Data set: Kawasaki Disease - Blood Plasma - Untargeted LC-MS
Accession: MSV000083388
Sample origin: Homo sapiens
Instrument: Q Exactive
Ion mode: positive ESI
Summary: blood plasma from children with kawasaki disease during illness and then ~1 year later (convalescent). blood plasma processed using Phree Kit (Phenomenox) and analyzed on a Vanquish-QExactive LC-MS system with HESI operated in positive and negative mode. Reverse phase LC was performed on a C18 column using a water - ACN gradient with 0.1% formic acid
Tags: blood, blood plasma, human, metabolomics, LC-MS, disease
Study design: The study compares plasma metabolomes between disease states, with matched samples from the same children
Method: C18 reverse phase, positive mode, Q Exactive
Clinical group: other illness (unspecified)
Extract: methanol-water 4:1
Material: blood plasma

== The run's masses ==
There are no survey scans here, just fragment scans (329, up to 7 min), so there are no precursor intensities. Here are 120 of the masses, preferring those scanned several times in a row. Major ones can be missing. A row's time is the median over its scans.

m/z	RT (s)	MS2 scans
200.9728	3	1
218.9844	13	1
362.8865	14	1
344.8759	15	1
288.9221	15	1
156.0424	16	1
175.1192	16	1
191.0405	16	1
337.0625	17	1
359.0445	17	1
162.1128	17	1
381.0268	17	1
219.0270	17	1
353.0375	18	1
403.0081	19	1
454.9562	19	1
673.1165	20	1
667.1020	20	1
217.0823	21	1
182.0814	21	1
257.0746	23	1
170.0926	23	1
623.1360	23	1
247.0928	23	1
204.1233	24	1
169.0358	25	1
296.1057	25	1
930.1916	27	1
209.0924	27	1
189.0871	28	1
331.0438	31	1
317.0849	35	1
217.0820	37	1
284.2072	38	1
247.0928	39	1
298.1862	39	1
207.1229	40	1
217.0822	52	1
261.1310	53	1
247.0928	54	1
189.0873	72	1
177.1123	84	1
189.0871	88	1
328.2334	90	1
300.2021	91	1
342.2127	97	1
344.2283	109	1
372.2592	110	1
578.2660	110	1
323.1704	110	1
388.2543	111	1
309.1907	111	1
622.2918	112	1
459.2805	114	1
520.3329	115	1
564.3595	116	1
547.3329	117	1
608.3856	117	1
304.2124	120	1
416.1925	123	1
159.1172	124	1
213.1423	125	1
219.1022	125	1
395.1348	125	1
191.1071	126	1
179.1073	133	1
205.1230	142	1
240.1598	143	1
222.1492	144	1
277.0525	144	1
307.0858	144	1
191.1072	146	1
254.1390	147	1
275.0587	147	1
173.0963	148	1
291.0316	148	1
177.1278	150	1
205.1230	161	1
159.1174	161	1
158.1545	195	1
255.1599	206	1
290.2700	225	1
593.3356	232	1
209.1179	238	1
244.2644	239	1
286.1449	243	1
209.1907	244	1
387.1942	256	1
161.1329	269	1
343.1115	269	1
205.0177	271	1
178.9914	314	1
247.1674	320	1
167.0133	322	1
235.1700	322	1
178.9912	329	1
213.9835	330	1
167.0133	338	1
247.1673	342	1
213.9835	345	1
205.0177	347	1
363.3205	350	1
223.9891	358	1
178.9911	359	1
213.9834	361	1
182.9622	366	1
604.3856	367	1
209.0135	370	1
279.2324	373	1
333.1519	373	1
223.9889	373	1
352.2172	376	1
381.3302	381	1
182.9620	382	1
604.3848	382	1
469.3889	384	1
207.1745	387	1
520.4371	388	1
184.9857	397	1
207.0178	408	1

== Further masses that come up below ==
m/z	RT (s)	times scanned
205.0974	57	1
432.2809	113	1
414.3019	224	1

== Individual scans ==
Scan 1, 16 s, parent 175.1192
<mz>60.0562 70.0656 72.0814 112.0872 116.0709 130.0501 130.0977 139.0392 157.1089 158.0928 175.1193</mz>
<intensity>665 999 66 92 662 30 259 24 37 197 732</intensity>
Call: Neutral formula C6H14N4O2 ([M+H]+); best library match Arginine, SMILES N=C(N)NCCCC(N)C(=O)O. Belongs to Carboxylic acids and derivatives.
Assigned peaks:
  70.0656: C4H8N+ loss of C2H7N3O2
  72.0814: C4H10N+ loss of C2H5N3O2
  112.0872: C5H10N3+ loss of CH5NO2
  116.0709: C5H10NO2+ loss of CH5N3
  130.0977: C5H12N3O+ loss of CH3NO
  157.1089: C6H13N4O+ loss of H2O
  158.0928: C6H12N3O2+ loss of NH3
  175.1193: C6H15N4O2+ (precursor)

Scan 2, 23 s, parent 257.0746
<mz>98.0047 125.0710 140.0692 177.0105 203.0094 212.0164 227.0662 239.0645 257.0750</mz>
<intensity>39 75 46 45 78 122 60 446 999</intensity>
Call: Tentatively Ethylenediaminetriacetic acid, O=C(O)CNCCN(CC(=O)O)CC(=O)O (C8H14N2O6, [M+Na]+). Likely class: Carboxylic acids and derivatives. This ion alone may not settle the call.
Assigned peaks:
  125.0710: C6H9N2O+ loss of C2H5NaO5
  140.0692: C5H11NNaO2+ loss of C3H3NO4
  212.0164: C6H7NNaO6+ loss of C2H7N
  239.0645: C8H12N2NaO5+ loss of H2O
  257.0750: C8H14N2NaO6+ (precursor)

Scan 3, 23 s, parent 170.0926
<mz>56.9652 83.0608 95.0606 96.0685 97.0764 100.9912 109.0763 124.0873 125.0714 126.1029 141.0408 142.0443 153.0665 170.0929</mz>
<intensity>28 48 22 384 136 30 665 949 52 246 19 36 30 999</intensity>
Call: Putatively 3-methylhistidine (C7H11N3O2, [M+H]+): Cn1cncc1CC(N)C(=O)O Could also be 1-Methyl-L-histidine (Cn1cnc(CC(N)C(=O)O)c1). (Organic acids and derivatives / Carboxylic acids and derivatives).
Assigned peaks:
  83.0608: C4H7N2+ loss of C3H5NO2
  95.0606: C5H7N2+ loss of C2H5NO2
  97.0764: C5H9N2+ loss of C2H3NO2
  109.0763: C6H9N2+ loss of CH3NO2
  124.0873: C6H10N3+ loss of CH2O2
  125.0714: C6H9N2O+ loss of CH3NO
  126.1029: C6H12N3+ loss of CO2
  153.0665: C7H9N2O2+ loss of NH3
  170.0929: C7H12N3O2+ (precursor)

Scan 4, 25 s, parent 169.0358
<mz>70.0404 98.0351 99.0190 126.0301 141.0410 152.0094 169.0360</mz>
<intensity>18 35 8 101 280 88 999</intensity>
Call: [M+H]+ of Uric acid (C5H4N4O3); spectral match. O=c1[nH]c(=O)c2[nH]c(=O)[nH]c2[nH]1. Belongs to Organoheterocyclic compounds > Imidazopyrimidines.
Assigned peaks:
  98.0351: C3H4N3O+ loss of C2HNO2
  99.0190: C3H3N2O2+ loss of C2H2N2O
  126.0301: C4H4N3O2+ loss of HNCO
  141.0410: C4H5N4O2+ loss of CO
  169.0360: C5H5N4O3+ (precursor)

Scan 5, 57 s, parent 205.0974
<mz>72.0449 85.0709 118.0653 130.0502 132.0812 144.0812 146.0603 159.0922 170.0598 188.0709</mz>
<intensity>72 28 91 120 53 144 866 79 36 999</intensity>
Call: [M+H]+, C11H12N2O2, NC(Cc1c[nH]c2ccccc12)C(=O)O, Tryptophan [level 2] The spectrum does not separate it from O=C(O)CNCc1c[nH]c2ccccc12. Compound class: Indoles and derivatives.
Assigned peaks:
  118.0653: C8H8N+ loss of C3H5NO2
  132.0812: C9H10N+ loss of C2H3NO2
  144.0812: C10H10N+ loss of CH3NO2
  146.0603: C9H8NO+ loss of C2H5NO
  159.0922: C10H11N2+ loss of CH2O2
  170.0598: C11H8NO+ loss of H2O + NH3
  188.0709: C11H10NO2+ loss of NH3

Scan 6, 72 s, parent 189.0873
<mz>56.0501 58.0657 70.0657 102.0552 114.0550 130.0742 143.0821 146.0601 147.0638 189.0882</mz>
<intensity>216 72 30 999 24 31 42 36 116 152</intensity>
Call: Tentatively 2-[3-(carboxymethyl)imidazolidin-1-yl]acetic acid, O=C(O)CN1CCN(CC(=O)O)C1 (C7H12N2O4, [M+H]+). Likely class: Carboxylic acids and derivatives.
Assigned peaks:
  56.0501: C3H6N+ loss of C4H7NO4
  58.0657: C3H8N+ loss of C4H5NO4
  102.0552: C4H8NO2+ loss of C3H5NO2
  143.0821: C6H11N2O2+ loss of CH2O2
  189.0882: C7H13N2O4+ (precursor)
Ranked candidates for C7H12N2O4 [M+H]+:
  2-[3-(carboxymethyl)imidazolidin-1-yl]acetic acid, O=C(O)CN1CCN(CC(=O)O)C1 0.62
  something else 0.38

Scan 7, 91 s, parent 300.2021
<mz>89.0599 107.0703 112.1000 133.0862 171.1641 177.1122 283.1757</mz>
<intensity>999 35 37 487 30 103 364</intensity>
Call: [M+NH4]+ of C12H26O7: Hexaethylene glycol, OCCOCCOCCOCCOCCOCCO. Likely class: Organooxygen compounds.
Assigned peaks:
  89.0599: C4H9O2+
  133.0862: C6H13O3+
  283.1757: C12H27O7+ loss of NH3
Ranked candidates for C12H26O7 [M+NH4]+:
  Hexaethylene glycol, OCCOCCOCCOCCOCCOCCO 0.94
  something else 0.06

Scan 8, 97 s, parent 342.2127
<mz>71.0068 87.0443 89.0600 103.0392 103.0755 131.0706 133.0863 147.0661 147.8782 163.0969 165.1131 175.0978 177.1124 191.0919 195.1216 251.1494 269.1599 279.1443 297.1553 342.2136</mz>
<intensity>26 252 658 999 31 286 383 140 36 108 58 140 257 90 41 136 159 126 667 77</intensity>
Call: [M+NH4]+ of C14H28O8; a weak lead is CCOC(=O)COCCOCCOCCOCCOCCO or something close to it.
Assigned peaks:
  87.0443: C4H7O2+
  89.0600: C4H9O2+
  103.0392: C4H7O3+
  131.0706: C6H11O3+
  133.0863: C6H13O3+
  147.0661: C6H11O4+
  163.0969: C7H15O4+ loss of C7H17NO4
  165.1131: C7H17O4+ loss of C7H15NO4
  175.0978: C8H15O4+
  177.1124: C8H17O4+ loss of C6H15NO4
  251.1494: C11H23O6+ loss of C3H9NO2
  269.1599: C11H25O7+ loss of C3H7NO
  279.1443: C12H23O7+
  297.1553: C12H25O8+ loss of C2H7N
  342.2136: C14H32NO8+ (precursor)
Ranked candidates for C14H28O8 [M+NH4]+:
  CCOC(=O)COCCOCCOCCOCCOCCO 0.42
  something else 0.58

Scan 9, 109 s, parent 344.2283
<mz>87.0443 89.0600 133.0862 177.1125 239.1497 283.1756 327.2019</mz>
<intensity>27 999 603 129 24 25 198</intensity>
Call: [M+NH4]+ of C14H30O8: heptaethylene glycol, OCCOCCOCCOCCOCCOCCOCCO. Likely class: Organooxygen compounds.
Assigned peaks:
  89.0600: C4H9O2+
  133.0862: C6H13O3+
  177.1125: C8H17O4+
  327.2019: C14H31O8+ loss of NH3
Ranked candidates for C14H30O8 [M+NH4]+:
  heptaethylene glycol, OCCOCCOCCOCCOCCOCCOCCO 0.96
  something else 0.04

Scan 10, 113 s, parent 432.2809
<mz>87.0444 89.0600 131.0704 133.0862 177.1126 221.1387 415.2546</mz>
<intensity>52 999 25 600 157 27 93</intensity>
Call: [M+NH4]+ of C18H38O10, probably Nonaethylene glycol, OCCOCCOCCOCCOCCOCCOCCOCCOCCO. Likely class: Organooxygen compounds.
Assigned peaks:
  87.0444: C4H7O2+
  89.0600: C4H9O2+
  133.0862: C6H13O3+
  177.1126: C8H17O4+
  415.2546: C18H39O10+ loss of NH3
Ranked candidates for C18H38O10 [M+NH4]+:
  Nonaethylene glycol, OCCOCCOCCOCCOCCOCCOCCOCCOCCO 0.88
  something else 0.12

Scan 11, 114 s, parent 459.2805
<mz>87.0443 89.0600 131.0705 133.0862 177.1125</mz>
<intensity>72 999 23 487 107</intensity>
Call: [M+H]+ of C20H42O11: decaethylene glycol, OCCOCCOCCOCCOCCOCCOCCOCCOCCOCCO. Likely class: Organooxygen compounds.
Assigned peaks:
  87.0443: C4H7O2+
  89.0600: C4H9O2+
  133.0862: C6H13O3+
  177.1125: C8H17O4+
Ranked candidates for C20H42O11 [M+H]+:
  decaethylene glycol, OCCOCCOCCOCCOCCOCCOCCOCCOCCOCCO 0.92
  something else 0.08

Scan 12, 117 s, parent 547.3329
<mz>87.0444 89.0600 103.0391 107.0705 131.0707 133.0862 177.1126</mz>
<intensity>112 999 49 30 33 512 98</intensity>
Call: [M+H]+ of C24H50O13, probably dodecaethylene glycol, OCCOCCOCCOCCOCCOCCOCCOCCOCCOCCOCCOCCO. Likely class: Organooxygen compounds.
Assigned peaks:
  87.0444: C4H7O2+
  89.0600: C4H9O2+
  103.0391: C4H7O3+
  133.0862: C6H13O3+
  177.1126: C8H17O4+
Ranked candidates for C24H50O13 [M+H]+:
  dodecaethylene glycol, OCCOCCOCCOCCOCCOCCOCCOCCOCCOCCOCCOCCO 0.84
  something else 0.16

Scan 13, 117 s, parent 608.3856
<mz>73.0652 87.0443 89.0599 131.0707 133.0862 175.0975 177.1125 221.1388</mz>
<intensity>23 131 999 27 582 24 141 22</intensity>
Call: Tentative: HO-PEG13-OH (C26H54O14, [M+NH4]+), OCCOCCOCCOCCOCCOCCOCCOCCOCCOCCOCCOCCOCCO, or a close isomer.
Assigned peaks:
  73.0652: C4H9O+
  87.0443: C4H7O2+
  89.0599: C4H9O2+
  133.0862: C6H13O3+
  177.1125: C8H17O4+
  221.1388: C10H21O5+

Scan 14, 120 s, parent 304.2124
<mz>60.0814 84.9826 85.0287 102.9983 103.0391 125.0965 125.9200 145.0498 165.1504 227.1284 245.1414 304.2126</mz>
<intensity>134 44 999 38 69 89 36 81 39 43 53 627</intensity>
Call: [M+H]+ of CAR 8:0;O, C15H29NO5 (rule-based lipid annotation). Only the carbons, unsaturation and extra oxygens of the chain are known.
Assigned peaks:
  60.0814: C3H10N+
  85.0287: C4H5O2+
  103.0391: C4H7O3+
  125.0965: C8H13O+ loss of C7H17NO4
  145.0498: C6H9O4+ loss of C9H21NO
  227.1284: C12H19O4+
  304.2126: C15H30NO5+ (precursor)

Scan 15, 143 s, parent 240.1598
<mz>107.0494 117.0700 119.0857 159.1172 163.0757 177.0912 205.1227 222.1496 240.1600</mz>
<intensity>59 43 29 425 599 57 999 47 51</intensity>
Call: [M+NH4]+ of C13H18O3, probably 2-Hydroxyibuprofen, CC(C(=O)O)c1ccc(CC(C)(C)O)cc1. Likely class: Phenylpropanoic acids.
Assigned peaks:
  107.0494: C7H7O+ loss of C6H15NO2
  117.0700: C9H9+
  159.1172: C12H15+
  163.0757: C10H11O2+
  177.0912: C11H13O2+
  205.1227: C13H17O2+ loss of H2O + NH3
  222.1496: C13H20NO2+ loss of H2O
  240.1600: C13H22NO3+ (precursor)
Ranked candidates for C13H18O3 [M+NH4]+:
  2-Hydroxyibuprofen, CC(C(=O)O)c1ccc(CC(C)(C)O)cc1 0.82
  something else 0.18

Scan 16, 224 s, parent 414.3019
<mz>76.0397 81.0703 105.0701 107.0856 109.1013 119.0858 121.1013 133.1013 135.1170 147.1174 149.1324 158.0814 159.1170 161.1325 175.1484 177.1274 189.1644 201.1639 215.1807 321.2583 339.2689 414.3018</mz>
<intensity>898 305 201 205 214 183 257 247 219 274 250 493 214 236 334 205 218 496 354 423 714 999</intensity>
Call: [M+H-2H2O]+, C26H43NO5, CC(CCC(=O)NCC(=O)O)C1CCC2C3C(O)CC4CC(O)CCC4(C)C3CCC12C, Glycoursodeoxycholic acid [level 2]. Compound class: Lipids and lipid-like molecules / Steroids and steroid derivatives.
Assigned peaks:
  76.0397: C2H6NO2+
  81.0703: C6H9+
  105.0701: C8H9+
  107.0856: C8H11+
  109.1013: C8H13+
  119.0858: C9H11+
  121.1013: C9H13+
  133.1013: C10H13+
  135.1170: C10H15+
  147.1174: C11H15+
  149.1324: C11H17+
  158.0814: C7H12NO3+
  159.1170: C12H15+
  161.1325: C12H17+
  175.1484: C13H19+
  177.1274: C12H17O+
  189.1644: C14H21+
  201.1639: C15H21+
  215.1807: C16H23+ loss of C10H17NO3
  321.2583: C24H33+ loss of C2H7NO3
  339.2689: C24H35O+ loss of C2H5NO2
  414.3018: C26H40NO3+ (precursor)

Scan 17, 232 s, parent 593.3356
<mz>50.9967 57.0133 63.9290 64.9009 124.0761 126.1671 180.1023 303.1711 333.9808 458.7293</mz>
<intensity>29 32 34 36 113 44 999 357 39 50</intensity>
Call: Tentatively Urobilinogen, CCC1=C(C)C(Cc2[nH]c(Cc3[nH]c(CC4NC(=O)C(C)=C4CC)c(C)c3CCC(=O)O)c(CCC(=O)O)c2C)NC1=O (C33H44N4O6, [M+H]+). Likely class: Tetrapyrroles and derivatives.
Assigned peaks:
  124.0761: C7H10NO+
  180.1023: C10H14NO2+
  303.1711: C17H23N2O3+
Ranked candidates for C33H44N4O6 [M+H]+:
  Urobilinogen, CCC1=C(C)C(Cc2[nH]c(Cc3[nH]c(CC4NC(=O)C(C)=C4CC)c(C)c3CCC(=O)O)c(CCC(=O)O)c2C)NC1=O 0.68
  CCC1=C(C)C(Cc2[nH]c(Cc3[nH]c(CC4NC(=O)C(CC)=C4C)c(C)c3CCC(=O)O)c(CCC(=O)O)c2C)NC1=O 0.06
  something else 0.26

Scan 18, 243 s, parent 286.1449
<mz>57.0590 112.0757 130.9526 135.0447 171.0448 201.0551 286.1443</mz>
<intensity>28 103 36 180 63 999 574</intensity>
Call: [M+H]+ of C17H19NO3: Piperine, O=C(C=CC=Cc1ccc2c(c1)OCO2)N1CCCCC1. Likely class: Benzodioxoles.
Assigned peaks:
  112.0757: C6H10NO+ loss of C11H10O2
  135.0447: C8H7O2+ loss of C9H13NO
  171.0448: C11H7O2+ loss of C6H13NO
  201.0551: C12H9O3+ loss of C5H11N
  286.1443: C17H20NO3+ (precursor)
Ranked candidates for C17H19NO3 [M+H]+:
  Piperine, O=C(C=CC=Cc1ccc2c(c1)OCO2)N1CCCCC1 0.91
  something else 0.09

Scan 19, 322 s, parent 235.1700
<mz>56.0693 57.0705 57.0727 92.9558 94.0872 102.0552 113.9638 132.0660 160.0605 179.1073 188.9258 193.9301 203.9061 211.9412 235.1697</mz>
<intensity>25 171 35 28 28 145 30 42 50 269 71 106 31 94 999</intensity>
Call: [M+H]+ of C15H22O2; a weak lead is 3,5-Ditert-butyl-4-hydroxybenzaldehyde, CC(C)(C)c1cc(C=O)cc(C(C)(C)C)c1O or something close to it.

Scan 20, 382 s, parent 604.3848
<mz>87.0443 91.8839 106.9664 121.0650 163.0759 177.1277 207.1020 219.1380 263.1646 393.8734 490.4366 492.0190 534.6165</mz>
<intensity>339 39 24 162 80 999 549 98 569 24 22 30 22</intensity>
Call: [M+NH4]+ of C34H50O8, probably Cc1cc(CCC(=O)OCCOCCOCCOC(=O)CCc2cc(C)c(O)c(C(C)(C)C)c2)cc(C(C)(C)C)c1O. Likely class: Benzene and substituted derivatives.
Assigned peaks:
  87.0443: C4H7O2+
  121.0650: C8H9O+
  163.0759: C10H11O2+
  177.1277: C12H17O+
  207.1020: C12H15O3+
  219.1380: C14H19O2+
  263.1646: C16H23O3+
Ranked candidates for C34H50O8 [M+NH4]+:
  Cc1cc(CCC(=O)OCCOCCOCCOC(=O)CCc2cc(C)c(O)c(C(C)(C)C)c2)cc(C(C)(C)C)c1O 0.84
  something else 0.16

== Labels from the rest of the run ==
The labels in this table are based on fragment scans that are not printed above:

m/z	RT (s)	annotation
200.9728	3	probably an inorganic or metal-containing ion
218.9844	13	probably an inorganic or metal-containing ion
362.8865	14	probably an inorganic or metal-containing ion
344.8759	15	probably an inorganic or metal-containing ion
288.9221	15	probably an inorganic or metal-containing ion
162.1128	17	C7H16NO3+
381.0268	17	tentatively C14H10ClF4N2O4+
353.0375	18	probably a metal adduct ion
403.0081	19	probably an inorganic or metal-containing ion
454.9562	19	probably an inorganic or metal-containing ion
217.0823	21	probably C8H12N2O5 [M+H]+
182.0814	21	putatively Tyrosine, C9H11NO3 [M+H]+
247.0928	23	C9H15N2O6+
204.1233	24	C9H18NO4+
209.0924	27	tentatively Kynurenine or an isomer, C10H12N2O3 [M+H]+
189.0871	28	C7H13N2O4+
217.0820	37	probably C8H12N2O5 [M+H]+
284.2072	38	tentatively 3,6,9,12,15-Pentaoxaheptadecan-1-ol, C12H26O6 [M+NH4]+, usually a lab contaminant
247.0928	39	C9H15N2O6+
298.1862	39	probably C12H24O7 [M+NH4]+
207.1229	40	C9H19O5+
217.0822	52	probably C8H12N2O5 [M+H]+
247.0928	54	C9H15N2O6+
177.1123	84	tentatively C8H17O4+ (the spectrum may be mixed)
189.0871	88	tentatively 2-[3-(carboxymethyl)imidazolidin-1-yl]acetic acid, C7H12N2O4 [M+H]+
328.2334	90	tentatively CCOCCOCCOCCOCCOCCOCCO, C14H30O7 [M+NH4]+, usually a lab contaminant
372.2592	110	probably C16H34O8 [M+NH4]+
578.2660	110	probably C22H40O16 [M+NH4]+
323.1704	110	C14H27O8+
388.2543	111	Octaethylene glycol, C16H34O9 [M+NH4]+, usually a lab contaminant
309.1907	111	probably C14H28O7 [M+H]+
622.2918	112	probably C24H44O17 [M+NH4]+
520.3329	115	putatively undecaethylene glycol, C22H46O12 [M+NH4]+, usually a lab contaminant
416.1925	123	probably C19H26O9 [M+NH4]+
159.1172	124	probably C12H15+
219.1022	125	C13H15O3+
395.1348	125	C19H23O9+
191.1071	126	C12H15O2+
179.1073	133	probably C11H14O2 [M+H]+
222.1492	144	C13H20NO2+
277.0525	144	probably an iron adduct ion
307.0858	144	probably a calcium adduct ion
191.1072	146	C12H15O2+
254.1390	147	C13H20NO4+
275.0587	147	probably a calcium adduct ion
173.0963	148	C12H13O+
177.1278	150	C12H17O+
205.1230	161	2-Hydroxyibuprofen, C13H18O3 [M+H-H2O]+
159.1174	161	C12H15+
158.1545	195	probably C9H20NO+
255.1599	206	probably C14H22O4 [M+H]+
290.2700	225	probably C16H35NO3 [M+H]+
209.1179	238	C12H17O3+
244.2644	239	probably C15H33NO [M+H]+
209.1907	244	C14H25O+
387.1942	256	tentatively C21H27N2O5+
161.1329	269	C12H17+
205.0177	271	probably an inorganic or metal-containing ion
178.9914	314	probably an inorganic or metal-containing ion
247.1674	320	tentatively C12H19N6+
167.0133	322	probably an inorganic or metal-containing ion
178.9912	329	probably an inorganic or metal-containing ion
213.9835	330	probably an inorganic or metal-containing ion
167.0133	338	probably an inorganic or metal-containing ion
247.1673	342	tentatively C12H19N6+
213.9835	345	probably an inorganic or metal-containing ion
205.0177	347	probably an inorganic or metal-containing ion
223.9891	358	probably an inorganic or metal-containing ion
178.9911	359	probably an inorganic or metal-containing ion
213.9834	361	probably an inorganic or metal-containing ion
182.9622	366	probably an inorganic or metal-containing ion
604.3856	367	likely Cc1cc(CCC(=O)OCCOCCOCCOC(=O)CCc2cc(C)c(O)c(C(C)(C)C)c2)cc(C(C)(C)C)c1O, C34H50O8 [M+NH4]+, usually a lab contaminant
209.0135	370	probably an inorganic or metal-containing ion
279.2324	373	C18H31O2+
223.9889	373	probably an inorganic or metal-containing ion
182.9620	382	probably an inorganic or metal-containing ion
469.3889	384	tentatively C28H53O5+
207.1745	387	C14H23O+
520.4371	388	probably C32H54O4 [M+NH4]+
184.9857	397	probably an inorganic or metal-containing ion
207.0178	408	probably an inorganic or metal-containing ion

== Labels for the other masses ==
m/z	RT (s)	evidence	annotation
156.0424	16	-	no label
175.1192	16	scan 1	putatively Arginine, C6H14N4O2 [M+H]+
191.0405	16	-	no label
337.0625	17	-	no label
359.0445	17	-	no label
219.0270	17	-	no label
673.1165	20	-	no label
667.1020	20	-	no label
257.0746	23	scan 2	tentatively Ethylenediaminetriacetic acid, C8H14N2O6 [M+Na]+
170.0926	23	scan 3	putatively 3-methylhistidine or an isomer, C7H11N3O2 [M+H]+
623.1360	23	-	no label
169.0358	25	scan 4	putatively Uric acid, C5H4N4O3 [M+H]+
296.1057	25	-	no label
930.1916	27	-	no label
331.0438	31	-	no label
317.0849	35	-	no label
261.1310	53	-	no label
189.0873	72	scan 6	tentatively 2-[3-(carboxymethyl)imidazolidin-1-yl]acetic acid, C7H12N2O4 [M+H]+
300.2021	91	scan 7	Hexaethylene glycol, C12H26O7 [M+NH4]+, usually a lab contaminant
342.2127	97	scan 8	tentatively CCOC(=O)COCCOCCOCCOCCOCCO or an isomer, C14H28O8 [M+NH4]+, usually a lab contaminant
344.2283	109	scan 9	heptaethylene glycol, C14H30O8 [M+NH4]+, usually a lab contaminant
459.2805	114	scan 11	decaethylene glycol, C20H42O11 [M+H]+, usually a lab contaminant
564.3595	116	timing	probably [M+NH4]+ of the molecule that gives 547.3329 (likely dodecaethylene glycol), usually a lab contaminant
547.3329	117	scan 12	likely dodecaethylene glycol, C24H50O13 [M+H]+, usually a lab contaminant
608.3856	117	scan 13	tentatively HO-PEG13-OH or an isomer, C26H54O14 [M+NH4]+, usually a lab contaminant
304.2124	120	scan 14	CAR 8:0;O, C15H29NO5 [M+H]+
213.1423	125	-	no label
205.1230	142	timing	probably [M+H-H2O]+ of the molecule that gives 240.1598 (likely 2-Hydroxyibuprofen)
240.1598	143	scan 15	likely 2-Hydroxyibuprofen, C13H18O3 [M+NH4]+
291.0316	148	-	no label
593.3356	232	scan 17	tentatively Urobilinogen, C33H44N4O6 [M+H]+
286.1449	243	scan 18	Piperine, C17H19NO3 [M+H]+
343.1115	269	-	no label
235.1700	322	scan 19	tentatively 3,5-Ditert-butyl-4-hydroxybenzaldehyde or an isomer, C15H22O2 [M+H]+, usually a lab contaminant
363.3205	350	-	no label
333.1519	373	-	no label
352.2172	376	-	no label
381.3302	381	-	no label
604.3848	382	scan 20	likely Cc1cc(CCC(=O)OCCOCCOCCOC(=O)CCc2cc(C)c(O)c(C(C)(C)C)c2)cc(C(C)(C)C)c1O, C34H50O8 [M+NH4]+, usually a lab contaminant
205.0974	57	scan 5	putatively Tryptophan or an isomer, C11H12N2O2 [M+H]+
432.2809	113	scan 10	likely Nonaethylene glycol, C18H38O10 [M+NH4]+, usually a lab contaminant
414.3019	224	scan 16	putatively Glycoursodeoxycholic acid, C26H43NO5 [M+H-2H2O]+

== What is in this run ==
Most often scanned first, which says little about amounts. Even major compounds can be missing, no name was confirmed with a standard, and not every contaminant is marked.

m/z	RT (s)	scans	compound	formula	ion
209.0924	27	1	tentatively Kynurenine or an isomer	C10H12N2O3	[M+H]+
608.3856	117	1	tentatively HO-PEG13-OH or an isomer, usually a lab contaminant	C26H54O14	[M+NH4]+
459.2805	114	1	decaethylene glycol, usually a lab contaminant	C20H42O11	[M+H]+
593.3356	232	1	tentatively Urobilinogen	C33H44N4O6	[M+H]+
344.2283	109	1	heptaethylene glycol, usually a lab contaminant	C14H30O8	[M+NH4]+
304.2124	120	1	CAR 8:0;O	C15H29NO5	[M+H]+
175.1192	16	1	putatively Arginine	C6H14N4O2	[M+H]+
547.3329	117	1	likely dodecaethylene glycol, usually a lab contaminant	C24H50O13	[M+H]+
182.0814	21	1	putatively Tyrosine	C9H11NO3	[M+H]+
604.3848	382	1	likely Cc1cc(CCC(=O)OCCOCCOCCOC(=O)CCc2cc(C)c(O)c(C(C)(C)C)c2)cc(C(C)(C)C)c1O, usually a lab contaminant	C34H50O8	[M+NH4]+
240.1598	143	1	likely 2-Hydroxyibuprofen	C13H18O3	[M+NH4]+
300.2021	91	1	Hexaethylene glycol, usually a lab contaminant	C12H26O7	[M+NH4]+
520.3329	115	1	putatively undecaethylene glycol, usually a lab contaminant	C22H46O12	[M+NH4]+
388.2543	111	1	Octaethylene glycol, usually a lab contaminant	C16H34O9	[M+NH4]+
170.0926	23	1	putatively 3-methylhistidine or an isomer	C7H11N3O2	[M+H]+
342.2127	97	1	tentatively CCOC(=O)COCCOCCOCCOCCOCCO or an isomer, usually a lab contaminant	C14H28O8	[M+NH4]+
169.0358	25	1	putatively Uric acid	C5H4N4O3	[M+H]+
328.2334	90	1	tentatively CCOCCOCCOCCOCCOCCOCCO, usually a lab contaminant	C14H30O7	[M+NH4]+
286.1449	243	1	Piperine	C17H19NO3	[M+H]+
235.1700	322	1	tentatively 3,5-Ditert-butyl-4-hydroxybenzaldehyde or an isomer, usually a lab contaminant	C15H22O2	[M+H]+
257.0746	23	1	tentatively Ethylenediaminetriacetic acid	C8H14N2O6	[M+Na]+
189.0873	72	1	tentatively 2-[3-(carboxymethyl)imidazolidin-1-yl]acetic acid	C7H12N2O4	[M+H]+
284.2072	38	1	tentatively 3,6,9,12,15-Pentaoxaheptadecan-1-ol, usually a lab contaminant	C12H26O6	[M+NH4]+
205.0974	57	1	putatively Tryptophan or an isomer	C11H12N2O2	[M+H]+
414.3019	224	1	putatively Glycoursodeoxycholic acid	C26H43NO5	[M+H-2H2O]+
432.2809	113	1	likely Nonaethylene glycol, usually a lab contaminant	C18H38O10	[M+NH4]+